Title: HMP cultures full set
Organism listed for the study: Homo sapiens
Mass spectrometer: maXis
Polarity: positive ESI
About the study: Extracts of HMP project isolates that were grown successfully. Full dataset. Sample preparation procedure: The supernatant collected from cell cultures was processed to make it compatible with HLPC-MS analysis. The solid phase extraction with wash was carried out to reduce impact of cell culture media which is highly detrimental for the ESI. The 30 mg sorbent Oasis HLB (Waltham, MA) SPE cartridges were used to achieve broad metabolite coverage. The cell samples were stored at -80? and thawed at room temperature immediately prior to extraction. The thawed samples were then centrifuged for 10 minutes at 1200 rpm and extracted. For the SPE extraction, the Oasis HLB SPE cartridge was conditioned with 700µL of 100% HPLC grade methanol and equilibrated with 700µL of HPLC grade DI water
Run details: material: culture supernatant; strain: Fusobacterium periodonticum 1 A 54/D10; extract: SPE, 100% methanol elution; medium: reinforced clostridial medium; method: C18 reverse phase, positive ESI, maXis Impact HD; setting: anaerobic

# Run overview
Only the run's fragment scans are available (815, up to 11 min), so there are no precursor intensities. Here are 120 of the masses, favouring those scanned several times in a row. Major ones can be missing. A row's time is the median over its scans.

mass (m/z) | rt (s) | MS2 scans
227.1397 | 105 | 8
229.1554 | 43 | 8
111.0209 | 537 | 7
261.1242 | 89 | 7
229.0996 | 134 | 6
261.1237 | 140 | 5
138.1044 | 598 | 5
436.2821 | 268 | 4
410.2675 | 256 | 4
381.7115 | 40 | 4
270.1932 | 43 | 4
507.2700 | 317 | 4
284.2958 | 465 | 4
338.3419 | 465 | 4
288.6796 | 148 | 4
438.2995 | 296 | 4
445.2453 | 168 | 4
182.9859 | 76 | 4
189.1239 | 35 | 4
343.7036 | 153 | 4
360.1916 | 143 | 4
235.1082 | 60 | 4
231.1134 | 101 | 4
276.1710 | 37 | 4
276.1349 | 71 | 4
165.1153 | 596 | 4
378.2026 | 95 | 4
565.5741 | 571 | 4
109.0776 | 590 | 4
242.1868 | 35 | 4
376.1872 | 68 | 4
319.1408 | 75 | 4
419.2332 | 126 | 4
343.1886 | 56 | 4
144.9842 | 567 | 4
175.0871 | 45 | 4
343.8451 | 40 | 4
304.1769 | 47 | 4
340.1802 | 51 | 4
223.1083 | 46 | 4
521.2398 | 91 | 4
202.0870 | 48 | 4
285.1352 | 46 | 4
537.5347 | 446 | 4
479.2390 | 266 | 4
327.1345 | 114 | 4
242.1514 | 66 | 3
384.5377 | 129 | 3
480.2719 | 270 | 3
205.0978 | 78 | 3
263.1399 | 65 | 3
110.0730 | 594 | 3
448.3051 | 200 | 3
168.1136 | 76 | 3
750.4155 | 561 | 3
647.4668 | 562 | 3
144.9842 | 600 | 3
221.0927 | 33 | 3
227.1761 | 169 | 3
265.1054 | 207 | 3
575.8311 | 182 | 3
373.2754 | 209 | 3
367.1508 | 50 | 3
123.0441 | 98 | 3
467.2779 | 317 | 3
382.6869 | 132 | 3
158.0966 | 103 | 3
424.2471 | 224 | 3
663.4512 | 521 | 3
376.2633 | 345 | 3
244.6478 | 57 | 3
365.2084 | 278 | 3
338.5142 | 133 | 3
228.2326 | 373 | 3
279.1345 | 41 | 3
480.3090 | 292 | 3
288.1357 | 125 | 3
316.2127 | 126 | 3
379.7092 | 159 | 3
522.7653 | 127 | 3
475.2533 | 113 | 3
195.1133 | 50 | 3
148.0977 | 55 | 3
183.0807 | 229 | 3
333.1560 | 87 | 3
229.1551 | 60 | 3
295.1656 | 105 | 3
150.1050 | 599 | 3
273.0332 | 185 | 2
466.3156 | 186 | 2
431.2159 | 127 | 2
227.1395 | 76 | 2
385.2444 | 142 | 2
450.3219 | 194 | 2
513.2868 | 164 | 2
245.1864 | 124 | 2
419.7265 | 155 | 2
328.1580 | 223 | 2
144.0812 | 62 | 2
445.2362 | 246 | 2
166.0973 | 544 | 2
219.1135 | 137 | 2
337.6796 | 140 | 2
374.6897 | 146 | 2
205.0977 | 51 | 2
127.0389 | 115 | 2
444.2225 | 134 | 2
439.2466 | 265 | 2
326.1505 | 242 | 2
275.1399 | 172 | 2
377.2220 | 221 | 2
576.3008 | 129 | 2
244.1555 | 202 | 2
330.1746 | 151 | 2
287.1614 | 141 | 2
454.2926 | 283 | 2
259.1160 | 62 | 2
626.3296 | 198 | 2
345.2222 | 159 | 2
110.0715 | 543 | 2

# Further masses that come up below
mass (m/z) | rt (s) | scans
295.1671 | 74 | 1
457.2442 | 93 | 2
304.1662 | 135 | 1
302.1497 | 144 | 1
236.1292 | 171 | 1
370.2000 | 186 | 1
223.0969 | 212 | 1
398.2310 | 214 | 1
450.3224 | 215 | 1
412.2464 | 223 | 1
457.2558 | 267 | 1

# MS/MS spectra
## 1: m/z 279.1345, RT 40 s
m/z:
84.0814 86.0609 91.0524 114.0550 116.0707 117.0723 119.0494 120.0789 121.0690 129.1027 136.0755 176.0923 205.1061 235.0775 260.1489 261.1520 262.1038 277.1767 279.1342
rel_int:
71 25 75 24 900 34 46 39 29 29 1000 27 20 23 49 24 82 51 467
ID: Tentative: tyrosyl-proline (C14H18N2O4, [M+H]+), NC(Cc1ccc(O)cc1)C(=O)N1CCCC1C(=O)O, or a close isomer. Belongs to Organic acids and derivatives / Carboxylic acids and derivatives.
Peak assignments: m/z 84.0814 C5H10N+ loss of C9H9NO4; m/z 114.0550 C5H8NO2+ loss of C9H11NO2; m/z 116.0707 C5H10NO2+ loss of C9H9NO2; m/z 119.0494 C8H7O+ loss of C6H12N2O3; m/z 136.0755 C8H10NO+ loss of C6H9NO3; m/z 279.1342 C14H19N2O4+ (precursor)

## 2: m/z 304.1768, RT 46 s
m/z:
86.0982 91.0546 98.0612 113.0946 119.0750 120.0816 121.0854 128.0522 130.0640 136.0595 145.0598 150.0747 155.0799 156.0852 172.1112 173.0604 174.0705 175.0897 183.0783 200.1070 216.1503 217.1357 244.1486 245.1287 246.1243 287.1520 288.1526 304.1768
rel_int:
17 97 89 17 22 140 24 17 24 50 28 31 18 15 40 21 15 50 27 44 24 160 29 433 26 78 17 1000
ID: [M+H]+ of C15H21N5O2; probably N=C(N)NCCCC1NC(=O)C(Cc2ccccc2)NC1=O or a near isomer. Class: Carboxylic acids and derivatives.
Peak assignments: m/z 91.0546 C7H7+; m/z 98.0612 C5H8NO+; m/z 120.0816 C8H10N+ loss of C7H12N4O2; m/z 130.0640 C9H8N+ loss of C6H14N4O2; m/z 172.1112 C12H14N+ loss of C3H8N4O2; m/z 173.0604 C11H9O2+ loss of C4H13N5; m/z 200.1070 C13H14NO+ loss of C2H8N4O; m/z 216.1503 C13H18N3+ loss of C2H4N2O2; m/z 245.1287 C14H17N2O2+ loss of CH5N3; m/z 246.1243 C13H16N3O2+ loss of C2H6N2; m/z 287.1520 C15H19N4O2+ loss of NH3; m/z 304.1768 C15H22N5O2+ (precursor)

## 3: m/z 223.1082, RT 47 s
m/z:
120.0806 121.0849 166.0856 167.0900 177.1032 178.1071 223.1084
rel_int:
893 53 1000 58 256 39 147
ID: C11H14N2O3, seen as [M+H]+. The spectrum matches Glycyl-L-phenylalanine, NCC(=O)NC(Cc1ccccc1)C(=O)O (MSI level 2). No standard was run, so an isomer is possible. Compound class: Organic acids and derivatives > Carboxylic acids and derivatives.
Peak assignments: m/z 120.0806 C8H10N+ phenylalanine immonium; m/z 166.0856 C9H12NO2+ from *NC(Cc1ccccc1)C(=O)O; m/z 177.1032 C10H13N2O+ loss of CH2O2; m/z 223.1084 C11H15N2O3+ (precursor)

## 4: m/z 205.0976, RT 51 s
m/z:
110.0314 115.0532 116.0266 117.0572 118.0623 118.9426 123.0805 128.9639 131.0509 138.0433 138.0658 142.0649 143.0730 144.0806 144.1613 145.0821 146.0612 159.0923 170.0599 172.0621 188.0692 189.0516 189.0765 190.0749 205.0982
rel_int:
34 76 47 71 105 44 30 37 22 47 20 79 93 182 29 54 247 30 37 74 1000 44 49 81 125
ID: Level 3: C11H12N2O2 | [M+H]+ | Tryptophan or isomer | NC(Cc1c[nH]c2ccccc12)C(=O)O Alternative with the same formula: O=C(O)CNCc1c[nH]c2ccccc12. Compound class: Organoheterocyclic compounds / Indoles and derivatives.
Peak assignments: m/z 115.0532 C9H7+ loss of C2H6N2O2; m/z 142.0649 C10H8N+ loss of CH5NO2; m/z 144.0806 C10H10N+ loss of CH3NO2; m/z 146.0612 C9H8NO+ loss of C2H5NO; m/z 159.0923 C10H11N2+ loss of CH2O2; m/z 170.0599 C11H8NO+ loss of H2O + NH3; m/z 188.0692 C11H10NO2+ loss of NH3; m/z 205.0982 C11H13N2O2+ (precursor)

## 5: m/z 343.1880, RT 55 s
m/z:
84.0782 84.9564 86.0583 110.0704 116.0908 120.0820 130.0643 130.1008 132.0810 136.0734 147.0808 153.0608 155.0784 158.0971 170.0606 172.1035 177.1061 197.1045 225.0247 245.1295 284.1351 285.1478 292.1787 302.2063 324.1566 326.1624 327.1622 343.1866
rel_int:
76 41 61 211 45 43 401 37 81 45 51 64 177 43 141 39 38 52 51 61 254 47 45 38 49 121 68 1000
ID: [M+H]+ of C17H22N6O2; a weak lead is NC(N)=NCCCC1NC(=O)C(Cc2c[nH]c3ccccc23)NC1=O or something close to it. Class: Indoles and derivatives. This scan alone may not settle the call.
Peak assignments: m/z 110.0704 C5H8N3+; m/z 120.0820 C8H10N+; m/z 130.0643 C9H8N+; m/z 132.0810 C9H10N+; m/z 136.0734 C6H8N4+•; m/z 147.0808 C10H11O+ loss of C7H12N6O; m/z 158.0971 C11H12N+ loss of C6H11N5O2; m/z 170.0606 C11H8NO+ loss of C6H15N5O; m/z 197.1045 C8H13N4O2+ loss of C9H10N2; m/z 245.1295 C14H17N2O2+ loss of C3H6N4; m/z 326.1624 C17H20N5O2+ loss of NH3; m/z 343.1866 C17H23N6O2+ (precursor)

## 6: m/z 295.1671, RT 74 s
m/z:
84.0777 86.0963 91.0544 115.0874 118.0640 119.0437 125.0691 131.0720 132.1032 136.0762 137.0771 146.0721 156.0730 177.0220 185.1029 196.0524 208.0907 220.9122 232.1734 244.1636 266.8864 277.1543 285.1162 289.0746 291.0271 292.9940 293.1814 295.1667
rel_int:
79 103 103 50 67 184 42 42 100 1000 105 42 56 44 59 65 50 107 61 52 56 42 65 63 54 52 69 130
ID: [M+H]+ of C15H22N2O4; a weak lead is H-Tyr-Leu-OH, CC(C)CC(NC(=O)C(N)Cc1ccc(O)cc1)C(=O)O or something close to it. Class: Carboxylic acids and derivatives.
Peak assignments: m/z 86.0963 C5H12N+; m/z 91.0544 C7H7+; m/z 115.0874 C5H11N2O+ loss of C10H12O3; m/z 118.0640 C8H8N+ loss of C7H15NO4; m/z 136.0762 C8H10NO+ loss of C7H13NO3; m/z 277.1543 C15H21N2O3+ loss of H2O; m/z 295.1667 C15H23N2O4+ (precursor)

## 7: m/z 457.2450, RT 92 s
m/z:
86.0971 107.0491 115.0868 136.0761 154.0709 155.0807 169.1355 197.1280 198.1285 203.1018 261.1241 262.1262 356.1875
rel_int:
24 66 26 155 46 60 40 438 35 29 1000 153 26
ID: [M+H]+ of C24H32N4O5; a weak lead is Mabetailiamide, CC(C)C1NC(=O)C2CCCN2C(=O)C(Cc2ccc(O)cc2)NC(=O)C2CCCN2C1=O or something close to it. Class: Carboxylic acids and derivatives.
Peak assignments: m/z 107.0491 C7H7O+; m/z 136.0761 C8H10NO+; m/z 154.0709 C4H12NO5+; m/z 155.0807 C7H11N2O2+; m/z 197.1280 C10H17N2O2+; m/z 261.1241 C14H17N2O3+ loss of C10H16N2O2

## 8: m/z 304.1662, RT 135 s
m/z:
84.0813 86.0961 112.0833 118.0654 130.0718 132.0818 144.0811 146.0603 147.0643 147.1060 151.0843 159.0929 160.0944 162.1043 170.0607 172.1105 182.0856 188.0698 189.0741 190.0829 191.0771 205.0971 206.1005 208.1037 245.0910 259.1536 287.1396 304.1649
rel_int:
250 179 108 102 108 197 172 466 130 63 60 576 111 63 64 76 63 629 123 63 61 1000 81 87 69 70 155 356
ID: [M+H]+ of C16H21N3O3; a weak lead is Val-trp, CC(C)C(N)C(=O)NC(Cc1c[nH]c2ccccc12)C(=O)O or something close to it. Class: Carboxylic acids and derivatives.
Peak assignments: m/z 84.0813 C5H10N+; m/z 86.0961 C5H12N+; m/z 118.0654 C8H8N+ loss of C8H14N2O3; m/z 132.0818 C9H10N+ loss of C7H12N2O3; m/z 144.0811 C10H10N+ loss of C6H12N2O3; m/z 146.0603 C9H8NO+ loss of C7H14N2O2; m/z 170.0607 C11H8NO+ loss of C5H14N2O2; m/z 188.0698 C11H10NO2+ loss of C5H12N2O; m/z 205.0971 C11H13N2O2+ loss of C5H9NO; m/z 245.0910 C13H13N2O3+ loss of C3H9N; m/z 287.1396 C16H19N2O3+ loss of NH3; m/z 304.1649 C16H22N3O3+ (precursor)

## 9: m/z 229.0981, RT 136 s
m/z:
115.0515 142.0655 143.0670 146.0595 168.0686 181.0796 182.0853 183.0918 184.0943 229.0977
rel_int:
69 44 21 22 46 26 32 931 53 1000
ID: Likely CC1=NC(C(=O)O)Cc2c1[nH]c1ccccc21 (C13H12N2O2, [M+H]+).
Peak assignments: m/z 142.0655 C10H8N+ loss of C3H5NO2; m/z 183.0918 C12H11N2+ loss of CH2O2; m/z 229.0977 C13H13N2O2+ (precursor)
Chance of each structure for C13H12N2O2 [M+H]+: CC1=NC(C(=O)O)Cc2c1[nH]c1ccccc21 0.72; other 0.28

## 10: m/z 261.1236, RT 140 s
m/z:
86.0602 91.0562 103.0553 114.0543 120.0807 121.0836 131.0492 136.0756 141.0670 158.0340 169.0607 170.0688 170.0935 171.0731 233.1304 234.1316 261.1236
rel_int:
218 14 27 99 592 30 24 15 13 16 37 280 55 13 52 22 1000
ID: C14H16N2O3, [M+H]+: cyclo(Phe-4-Hyp) or an isomer (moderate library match). O=C1NC(Cc2ccccc2)C(=O)N2CC(O)CC12. Belongs to Organic acids and derivatives > Carboxylic acids and derivatives.
Peak assignments: m/z 103.0553 C8H7+ loss of C6H10N2O3; m/z 114.0543 C5H8NO2+ loss of C9H9NO; m/z 120.0807 C8H10N+ loss of C6H7NO3; m/z 131.0492 C9H7O+ loss of C5H10N2O2; m/z 170.0688 C7H10N2O3+•; m/z 261.1236 C14H17N2O3+ (precursor)

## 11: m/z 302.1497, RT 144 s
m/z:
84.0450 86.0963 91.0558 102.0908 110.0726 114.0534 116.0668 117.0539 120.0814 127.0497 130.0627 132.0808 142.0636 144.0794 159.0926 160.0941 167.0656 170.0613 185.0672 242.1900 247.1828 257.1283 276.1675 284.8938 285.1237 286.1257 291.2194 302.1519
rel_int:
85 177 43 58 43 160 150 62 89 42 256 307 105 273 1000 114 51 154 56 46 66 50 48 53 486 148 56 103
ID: [M+H]+ of C16H19N3O3; probably trp-pro, NC(Cc1c[nH]c2ccccc12)C(=O)N1CCCC1C(=O)O or a near isomer. Class: Carboxylic acids and derivatives.
Peak assignments: m/z 84.0450 C4H6NO+; m/z 86.0963 C5H12N+; m/z 102.0908 C5H12NO+; m/z 117.0539 C5H9O3+ loss of C11H11N3; m/z 120.0814 C8H10N+ loss of C8H10N2O3; m/z 127.0497 C5H7N2O2+ loss of C11H13NO; m/z 132.0808 C9H10N+ loss of C7H10N2O3; m/z 159.0926 C10H11N2+ loss of C6H9NO3; m/z 170.0613 C11H8NO+ loss of C5H12N2O2; m/z 257.1283 C15H17N2O2+ loss of CH3NO; m/z 285.1237 C16H17N2O3+ loss of NH3; m/z 302.1519 C16H20N3O3+ (precursor)

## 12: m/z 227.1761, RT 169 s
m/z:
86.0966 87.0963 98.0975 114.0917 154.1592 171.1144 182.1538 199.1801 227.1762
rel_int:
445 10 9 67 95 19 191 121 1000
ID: [M+H]+ of C12H22N2O2; a weak lead is Cyclo(L-leucyl-leucyl), CC(C)CC1NC(=O)C(CC(C)C)NC1=O or something close to it. Class: Carboxylic acids and derivatives.
Peak assignments: m/z 86.0966 C5H12N+ loss of C7H11NO2; m/z 114.0917 C6H12NO+ loss of C6H11NO; m/z 154.1592 C10H20N+ loss of C2H3NO2; m/z 182.1538 C11H20NO+ loss of CH3NO; m/z 199.1801 C11H23N2O+ loss of CO; m/z 227.1762 C12H23N2O2+ (precursor)

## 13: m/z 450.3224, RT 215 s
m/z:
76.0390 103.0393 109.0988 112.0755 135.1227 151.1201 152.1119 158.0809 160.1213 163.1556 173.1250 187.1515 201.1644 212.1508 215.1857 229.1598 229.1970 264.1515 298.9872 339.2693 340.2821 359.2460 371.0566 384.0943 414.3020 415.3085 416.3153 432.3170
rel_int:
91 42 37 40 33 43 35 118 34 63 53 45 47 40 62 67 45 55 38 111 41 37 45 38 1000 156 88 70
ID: [M+H]+ of C26H43NO5; a weak lead is glycodeoxycholic acid, CC(CCC(=O)NCC(=O)O)C1CCC2C3CCC4CC(O)CCC4(C)C3CC(O)C12C or something close to it. Class: Steroids and steroid derivatives.
Peak assignments: m/z 76.0390 C2H6NO2+; m/z 103.0393 C4H7O3+; m/z 158.0809 C7H12NO3+; m/z 201.1644 C15H21+; m/z 229.1598 C16H21O+; m/z 339.2693 C24H35O+; m/z 340.2821 C20H38NO3+ loss of C6H6O2; m/z 414.3020 C26H40NO3+ loss of 2 H2O; m/z 415.3085 C26H41NO3+•
Chance of each structure for C26H43NO5 [M+H]+: glycodeoxycholic acid, CC(CCC(=O)NCC(=O)O)C1CCC2C3CCC4CC(O)CCC4(C)C3CC(O)C12C 0.35; other 0.65

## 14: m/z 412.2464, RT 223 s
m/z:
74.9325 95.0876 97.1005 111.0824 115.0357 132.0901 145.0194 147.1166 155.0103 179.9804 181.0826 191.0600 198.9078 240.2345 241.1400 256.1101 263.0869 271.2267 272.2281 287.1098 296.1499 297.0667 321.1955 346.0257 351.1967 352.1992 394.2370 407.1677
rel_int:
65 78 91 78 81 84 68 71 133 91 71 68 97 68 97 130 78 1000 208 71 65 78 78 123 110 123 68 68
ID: Fragments are those of a lysophosphatidylethanolamine. Mass fits LPE 13:0, C18H38NO7P, as [M+H]+.
Peak assignments: m/z 97.1005 C7H13+; m/z 147.1166 C11H15+; m/z 155.0103 C3H8O5P+; m/z 271.2267 C16H31O3+ loss of C2H8NO4P; m/z 394.2370 C18H37NO6P+ loss of H2O

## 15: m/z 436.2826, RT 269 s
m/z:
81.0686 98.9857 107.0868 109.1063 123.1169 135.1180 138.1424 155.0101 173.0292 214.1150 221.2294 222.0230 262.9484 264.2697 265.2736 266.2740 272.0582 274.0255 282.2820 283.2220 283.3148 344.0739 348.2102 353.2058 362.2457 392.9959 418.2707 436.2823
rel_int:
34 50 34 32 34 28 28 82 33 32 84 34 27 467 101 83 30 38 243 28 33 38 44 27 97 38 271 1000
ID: Tentatively the lipid LPE O-16:2 (C21H42NO6P, [M+H]+).
Peak assignments: m/z 81.0686 C6H9+; m/z 123.1169 C9H15+; m/z 135.1180 C10H15+; m/z 155.0101 C3H8O5P+; m/z 264.2697 C18H34N+ loss of C3H9O6P; m/z 353.2058 C16H34O6P+ loss of C5H9N; m/z 362.2457 C18H37NO4P+ loss of C3H6O2; m/z 418.2707 C21H41NO5P+ loss of H2O; m/z 436.2823 C21H43NO6P+ (precursor)

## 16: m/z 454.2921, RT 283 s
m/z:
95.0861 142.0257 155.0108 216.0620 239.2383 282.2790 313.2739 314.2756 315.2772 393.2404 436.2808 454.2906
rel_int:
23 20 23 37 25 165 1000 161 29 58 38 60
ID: lysophosphatidylethanolamine; LPE 16:0; C21H44NO7P; [M+H]+. The spectrum gives chain length, not branching or attachment site.
Peak assignments: m/z 282.2790 C18H36NO+ loss of C3H9O6P; m/z 313.2739 C19H37O3+ loss of C2H8NO4P; m/z 393.2404 C19H38O6P+ loss of C2H7NO; m/z 454.2906 C21H45NO7P+ (precursor)

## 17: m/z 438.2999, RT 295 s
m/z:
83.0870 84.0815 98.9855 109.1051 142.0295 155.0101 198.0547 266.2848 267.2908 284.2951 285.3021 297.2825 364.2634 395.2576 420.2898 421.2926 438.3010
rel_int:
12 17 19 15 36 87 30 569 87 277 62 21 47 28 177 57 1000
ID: C21H44NO6P, [M+H]+: LPE O-16:1 or an isomer (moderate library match). Class: ether lysophosphatidylethanolamine.
Peak assignments: m/z 84.0815 C5H10N+; m/z 155.0101 C3H8O5P+; m/z 266.2848 C18H36N+ loss of C3H9O6P; m/z 284.2951 C18H38NO+ loss of C3H7O5P; m/z 420.2898 C21H43NO5P+ loss of H2O; m/z 438.3010 C21H45NO6P+ (precursor)

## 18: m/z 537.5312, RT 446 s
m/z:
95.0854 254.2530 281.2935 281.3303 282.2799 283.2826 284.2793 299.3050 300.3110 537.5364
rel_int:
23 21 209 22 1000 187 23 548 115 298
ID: [M+H]+ of C34H68N2O2; a weak lead is N-[2-(hexadecanoylamino)ethyl]hexadecanamide, CCCCCCCCCCCCCCCC(=O)NCCNC(=O)CCCCCCCCCCCCCCC or something close to it. Class: Fatty Acyls.
Peak assignments: m/z 281.2935 C18H37N2+; m/z 282.2799 C18H36NO+; m/z 299.3050 C18H39N2O+; m/z 537.5364 C34H69N2O2+ (precursor)

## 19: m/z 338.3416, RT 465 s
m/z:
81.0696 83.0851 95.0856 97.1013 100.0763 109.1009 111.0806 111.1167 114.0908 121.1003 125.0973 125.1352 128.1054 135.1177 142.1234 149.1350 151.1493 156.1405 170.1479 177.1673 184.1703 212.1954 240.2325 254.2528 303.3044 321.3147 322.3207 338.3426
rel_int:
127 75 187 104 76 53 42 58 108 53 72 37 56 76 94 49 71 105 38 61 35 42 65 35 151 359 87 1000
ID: Level 3: C22H43NO | [M+H]+ | FA 22:1 amide or isomer. Compound class: fatty acid amide.
Peak assignments: m/z 81.0696 C6H9+; m/z 83.0851 C6H11+; m/z 95.0856 C7H11+; m/z 97.1013 C7H13+; m/z 100.0763 C5H10NO+; m/z 109.1009 C8H13+; m/z 111.0806 C7H11O+; m/z 111.1167 C8H15+; m/z 114.0908 C6H12NO+; m/z 121.1003 C9H13+; m/z 125.0973 C8H13O+; m/z 135.1177 C10H15+; m/z 142.1234 C8H16NO+ loss of C14H28; m/z 184.1703 C11H22NO+ loss of C11H22; m/z 240.2325 C15H30NO+ loss of C7H14; m/z 303.3044 C22H39+ loss of H2O + NH3; m/z 321.3147 C22H41O+ loss of NH3; m/z 338.3426 C22H44NO+ (precursor)

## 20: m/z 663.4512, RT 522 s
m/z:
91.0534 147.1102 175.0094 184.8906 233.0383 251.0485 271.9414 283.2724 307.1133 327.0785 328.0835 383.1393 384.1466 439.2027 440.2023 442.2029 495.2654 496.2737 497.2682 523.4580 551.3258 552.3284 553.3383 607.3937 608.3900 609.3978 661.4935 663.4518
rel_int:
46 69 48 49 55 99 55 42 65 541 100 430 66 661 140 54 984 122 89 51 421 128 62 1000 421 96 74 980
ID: Tentative: Tris(2,4-di-tert-butylphenyl)phosphate (C42H63O4P, [M+H]+), CC(C)(C)c1cc(C(C)(C)C)ccc1OP(=O)(Oc1ccc(C(C)(C)C)cc1C(C)(C)C)Oc1ccc(C(C)(C)C)cc1C(C)(C)C, or a close isomer. Class: Organic acids and derivatives / Organic phosphoric acids and derivatives.
Peak assignments: m/z 383.1393 C22H24O4P+; m/z 439.2027 C26H32O4P+; m/z 495.2654 C30H40O4P+ loss of C12H24; m/z 496.2737 C30H41O4P+•; m/z 551.3258 C34H48O4P+ loss of C8H16; m/z 607.3937 C38H56O4P+ loss of C4H8; m/z 663.4518 C42H64O4P+ (precursor)

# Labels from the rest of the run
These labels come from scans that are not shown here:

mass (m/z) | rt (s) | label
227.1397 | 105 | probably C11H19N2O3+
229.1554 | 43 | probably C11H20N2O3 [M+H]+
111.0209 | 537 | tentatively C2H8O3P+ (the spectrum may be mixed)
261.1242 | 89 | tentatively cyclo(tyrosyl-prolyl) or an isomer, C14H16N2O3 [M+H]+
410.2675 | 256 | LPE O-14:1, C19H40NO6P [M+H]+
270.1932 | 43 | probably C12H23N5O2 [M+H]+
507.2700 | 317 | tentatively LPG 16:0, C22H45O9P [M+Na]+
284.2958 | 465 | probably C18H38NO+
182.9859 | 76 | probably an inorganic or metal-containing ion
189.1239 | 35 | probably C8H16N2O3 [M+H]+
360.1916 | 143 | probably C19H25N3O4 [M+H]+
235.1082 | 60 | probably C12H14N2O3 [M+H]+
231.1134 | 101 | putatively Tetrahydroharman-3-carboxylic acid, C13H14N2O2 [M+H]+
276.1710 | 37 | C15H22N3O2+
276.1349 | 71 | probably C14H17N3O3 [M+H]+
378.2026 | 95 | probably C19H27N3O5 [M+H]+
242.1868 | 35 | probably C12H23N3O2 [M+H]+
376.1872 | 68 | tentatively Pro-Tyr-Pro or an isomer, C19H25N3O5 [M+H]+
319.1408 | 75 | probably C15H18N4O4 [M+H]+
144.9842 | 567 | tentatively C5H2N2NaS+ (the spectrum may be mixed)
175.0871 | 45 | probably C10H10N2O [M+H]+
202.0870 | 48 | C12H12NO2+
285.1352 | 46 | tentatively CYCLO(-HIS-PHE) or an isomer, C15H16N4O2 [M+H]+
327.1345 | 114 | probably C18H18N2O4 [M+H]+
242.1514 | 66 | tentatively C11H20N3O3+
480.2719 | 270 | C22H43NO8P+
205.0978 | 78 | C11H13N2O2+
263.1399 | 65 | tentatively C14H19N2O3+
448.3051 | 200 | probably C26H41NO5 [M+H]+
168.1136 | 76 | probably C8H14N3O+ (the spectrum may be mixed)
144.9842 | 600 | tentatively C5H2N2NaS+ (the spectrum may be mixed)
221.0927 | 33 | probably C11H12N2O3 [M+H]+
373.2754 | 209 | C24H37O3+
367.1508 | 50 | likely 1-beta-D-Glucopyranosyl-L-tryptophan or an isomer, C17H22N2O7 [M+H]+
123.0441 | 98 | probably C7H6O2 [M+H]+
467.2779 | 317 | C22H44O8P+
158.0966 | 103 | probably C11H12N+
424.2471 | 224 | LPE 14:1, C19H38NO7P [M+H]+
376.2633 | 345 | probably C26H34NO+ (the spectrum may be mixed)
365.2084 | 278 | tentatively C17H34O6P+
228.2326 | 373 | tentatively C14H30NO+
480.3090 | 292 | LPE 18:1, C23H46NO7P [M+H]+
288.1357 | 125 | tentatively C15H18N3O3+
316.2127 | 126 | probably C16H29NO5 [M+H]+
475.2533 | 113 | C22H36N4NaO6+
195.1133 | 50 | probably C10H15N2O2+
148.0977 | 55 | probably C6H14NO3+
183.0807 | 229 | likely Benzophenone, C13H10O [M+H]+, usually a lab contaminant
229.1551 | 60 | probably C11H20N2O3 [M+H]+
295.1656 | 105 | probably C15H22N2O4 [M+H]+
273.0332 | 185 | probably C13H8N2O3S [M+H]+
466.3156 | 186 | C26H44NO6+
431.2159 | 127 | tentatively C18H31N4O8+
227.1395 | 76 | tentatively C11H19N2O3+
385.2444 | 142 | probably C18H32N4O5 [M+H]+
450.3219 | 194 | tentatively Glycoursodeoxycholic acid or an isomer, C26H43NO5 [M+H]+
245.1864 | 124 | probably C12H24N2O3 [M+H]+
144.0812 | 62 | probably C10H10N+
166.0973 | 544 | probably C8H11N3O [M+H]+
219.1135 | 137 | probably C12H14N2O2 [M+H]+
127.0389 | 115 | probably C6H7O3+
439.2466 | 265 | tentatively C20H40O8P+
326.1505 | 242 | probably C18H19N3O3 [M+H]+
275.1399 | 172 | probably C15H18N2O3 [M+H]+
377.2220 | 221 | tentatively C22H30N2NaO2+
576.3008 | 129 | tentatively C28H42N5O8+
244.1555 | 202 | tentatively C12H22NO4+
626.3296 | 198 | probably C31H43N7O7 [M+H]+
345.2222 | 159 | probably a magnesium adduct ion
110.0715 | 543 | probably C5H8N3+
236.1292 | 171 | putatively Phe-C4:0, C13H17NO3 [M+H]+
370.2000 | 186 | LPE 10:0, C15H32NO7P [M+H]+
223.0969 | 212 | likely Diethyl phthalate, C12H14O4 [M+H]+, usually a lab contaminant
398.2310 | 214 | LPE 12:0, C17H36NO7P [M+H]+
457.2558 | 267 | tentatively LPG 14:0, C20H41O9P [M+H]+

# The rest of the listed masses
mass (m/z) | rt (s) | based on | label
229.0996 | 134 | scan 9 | likely CC1=NC(C(=O)O)Cc2c1[nH]c1ccccc21, C13H12N2O2 [M+H]+
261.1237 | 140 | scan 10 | tentatively cyclo(Phe-4-Hyp) or an isomer, C14H16N2O3 [M+H]+
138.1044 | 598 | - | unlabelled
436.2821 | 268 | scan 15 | tentatively LPE O-16:2, C21H42NO6P [M+H]+
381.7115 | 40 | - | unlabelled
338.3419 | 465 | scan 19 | tentatively FA 22:1 amide or an isomer, C22H43NO [M+H]+, usually a lab contaminant
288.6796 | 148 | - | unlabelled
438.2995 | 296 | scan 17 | tentatively LPE O-16:1 or an isomer, C21H44NO6P [M+H]+
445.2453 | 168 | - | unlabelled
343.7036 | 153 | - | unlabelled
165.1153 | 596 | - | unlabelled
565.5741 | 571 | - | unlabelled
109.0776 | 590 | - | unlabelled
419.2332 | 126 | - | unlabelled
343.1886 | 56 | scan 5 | tentatively NC(N)=NCCCC1NC(=O)C(Cc2c[nH]c3ccccc23)NC1=O or an isomer, C17H22N6O2 [M+H]+
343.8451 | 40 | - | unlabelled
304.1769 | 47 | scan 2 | likely N=C(N)NCCCC1NC(=O)C(Cc2ccccc2)NC1=O or an isomer, C15H21N5O2 [M+H]+
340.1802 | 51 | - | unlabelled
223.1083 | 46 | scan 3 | putatively Glycyl-L-phenylalanine, C11H14N2O3 [M+H]+
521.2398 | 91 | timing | probably [2M+H]+ of the molecule that gives 261.1242 (tentatively cyclo(tyrosyl-prolyl) or an isomer)
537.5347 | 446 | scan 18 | tentatively N-[2-(hexadecanoylamino)ethyl]hexadecanamide or an isomer, C34H68N2O2 [M+H]+, usually a lab contaminant
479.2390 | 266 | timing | probably [M+Na]+ of the molecule that gives 457.2558 (tentatively LPG 14:0)
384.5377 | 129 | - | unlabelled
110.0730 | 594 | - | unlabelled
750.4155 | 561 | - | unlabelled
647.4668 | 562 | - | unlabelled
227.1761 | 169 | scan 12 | tentatively Cyclo(L-leucyl-leucyl) or an isomer, C12H22N2O2 [M+H]+
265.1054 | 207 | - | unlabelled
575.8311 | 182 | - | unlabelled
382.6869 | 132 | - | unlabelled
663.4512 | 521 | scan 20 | tentatively Tris(2,4-di-tert-butylphenyl)phosphate or an isomer, C42H63O4P [M+H]+, usually a lab contaminant
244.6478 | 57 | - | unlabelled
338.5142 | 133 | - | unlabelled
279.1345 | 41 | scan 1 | tentatively tyrosyl-proline or an isomer, C14H18N2O4 [M+H]+
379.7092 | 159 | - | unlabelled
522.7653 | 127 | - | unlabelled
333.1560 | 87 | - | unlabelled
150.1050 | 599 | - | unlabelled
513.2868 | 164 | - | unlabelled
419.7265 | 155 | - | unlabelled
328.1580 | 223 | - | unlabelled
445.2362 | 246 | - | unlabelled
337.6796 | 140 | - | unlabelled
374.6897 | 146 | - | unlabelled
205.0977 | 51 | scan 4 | tentatively Tryptophan or an isomer, C11H12N2O2 [M+H]+
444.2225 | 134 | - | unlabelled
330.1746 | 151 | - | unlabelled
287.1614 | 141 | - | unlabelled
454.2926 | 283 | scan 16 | LPE 16:0, C21H44NO7P [M+H]+
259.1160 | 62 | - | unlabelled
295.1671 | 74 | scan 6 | tentatively H-Tyr-Leu-OH or an isomer, C15H22N2O4 [M+H]+
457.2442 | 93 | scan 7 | tentatively Mabetailiamide or an isomer, C24H32N4O5 [M+H]+
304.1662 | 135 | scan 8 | tentatively Val-trp or an isomer, C16H21N3O3 [M+H]+
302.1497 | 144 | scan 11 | likely trp-pro or an isomer, C16H19N3O3 [M+H]+
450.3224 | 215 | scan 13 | tentatively glycodeoxycholic acid or an isomer, C26H43NO5 [M+H]+
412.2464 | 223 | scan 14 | LPE 13:0, C18H38NO7P [M+H]+

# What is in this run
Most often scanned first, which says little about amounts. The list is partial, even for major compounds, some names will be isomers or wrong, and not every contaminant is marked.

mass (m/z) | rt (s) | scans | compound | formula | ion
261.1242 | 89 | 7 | tentatively cyclo(tyrosyl-prolyl) or an isomer | C14H16N2O3 | [M+H]+
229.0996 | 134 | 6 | likely CC1=NC(C(=O)O)Cc2c1[nH]c1ccccc21 | C13H12N2O2 | [M+H]+
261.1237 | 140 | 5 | tentatively cyclo(Phe-4-Hyp) or an isomer | C14H16N2O3 | [M+H]+
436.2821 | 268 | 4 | tentatively LPE O-16:2 | C21H42NO6P | [M+H]+
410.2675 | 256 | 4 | LPE O-14:1 | C19H40NO6P | [M+H]+
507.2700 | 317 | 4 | tentatively LPG 16:0 | C22H45O9P | [M+Na]+
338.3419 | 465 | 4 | tentatively FA 22:1 amide or an isomer, usually a lab contaminant | C22H43NO | [M+H]+
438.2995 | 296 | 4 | tentatively LPE O-16:1 or an isomer | C21H44NO6P | [M+H]+
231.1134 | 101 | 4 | putatively Tetrahydroharman-3-carboxylic acid | C13H14N2O2 | [M+H]+
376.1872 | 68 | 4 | tentatively Pro-Tyr-Pro or an isomer | C19H25N3O5 | [M+H]+
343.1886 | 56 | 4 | tentatively NC(N)=NCCCC1NC(=O)C(Cc2c[nH]c3ccccc23)NC1=O or an isomer | C17H22N6O2 | [M+H]+
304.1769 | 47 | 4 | likely N=C(N)NCCCC1NC(=O)C(Cc2ccccc2)NC1=O or an isomer | C15H21N5O2 | [M+H]+
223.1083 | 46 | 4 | putatively Glycyl-L-phenylalanine | C11H14N2O3 | [M+H]+
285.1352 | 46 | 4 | tentatively CYCLO(-HIS-PHE) or an isomer | C15H16N4O2 | [M+H]+
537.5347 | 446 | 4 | tentatively N-[2-(hexadecanoylamino)ethyl]hexadecanamide or an isomer, usually a lab contaminant | C34H68N2O2 | [M+H]+
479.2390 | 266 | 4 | tentatively LPG 14:0 | C20H41O9P | probably [M+Na]+
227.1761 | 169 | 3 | tentatively Cyclo(L-leucyl-leucyl) or an isomer | C12H22N2O2 | [M+H]+
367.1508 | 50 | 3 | likely 1-beta-D-Glucopyranosyl-L-tryptophan or an isomer | C17H22N2O7 | [M+H]+
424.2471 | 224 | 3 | LPE 14:1 | C19H38NO7P | [M+H]+
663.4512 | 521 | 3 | tentatively Tris(2,4-di-tert-butylphenyl)phosphate or an isomer, usually a lab contaminant | C42H63O4P | [M+H]+
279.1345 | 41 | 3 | tentatively tyrosyl-proline or an isomer | C14H18N2O4 | [M+H]+
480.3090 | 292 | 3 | LPE 18:1 | C23H46NO7P | [M+H]+
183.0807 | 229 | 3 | likely Benzophenone, usually a lab contaminant | C13H10O | [M+H]+
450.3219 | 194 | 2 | tentatively Glycoursodeoxycholic acid or an isomer | C26H43NO5 | [M+H]+
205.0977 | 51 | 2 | tentatively Tryptophan or an isomer | C11H12N2O2 | [M+H]+
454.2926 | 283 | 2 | LPE 16:0 | C21H44NO7P | [M+H]+
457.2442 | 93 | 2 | tentatively Mabetailiamide or an isomer | C24H32N4O5 | [M+H]+
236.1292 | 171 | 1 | putatively Phe-C4:0 | C13H17NO3 | [M+H]+
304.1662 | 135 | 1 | tentatively Val-trp or an isomer | C16H21N3O3 | [M+H]+
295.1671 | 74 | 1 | tentatively H-Tyr-Leu-OH or an isomer | C15H22N2O4 | [M+H]+
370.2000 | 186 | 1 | LPE 10:0 | C15H32NO7P | [M+H]+
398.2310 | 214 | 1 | LPE 12:0 | C17H36NO7P | [M+H]+
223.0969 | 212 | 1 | likely Diethyl phthalate, usually a lab contaminant | C12H14O4 | [M+H]+
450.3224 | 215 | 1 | tentatively glycodeoxycholic acid or an isomer | C26H43NO5 | [M+H]+
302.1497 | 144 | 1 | likely trp-pro or an isomer | C16H19N3O3 | [M+H]+
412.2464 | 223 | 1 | LPE 13:0 | C18H38NO7P | [M+H]+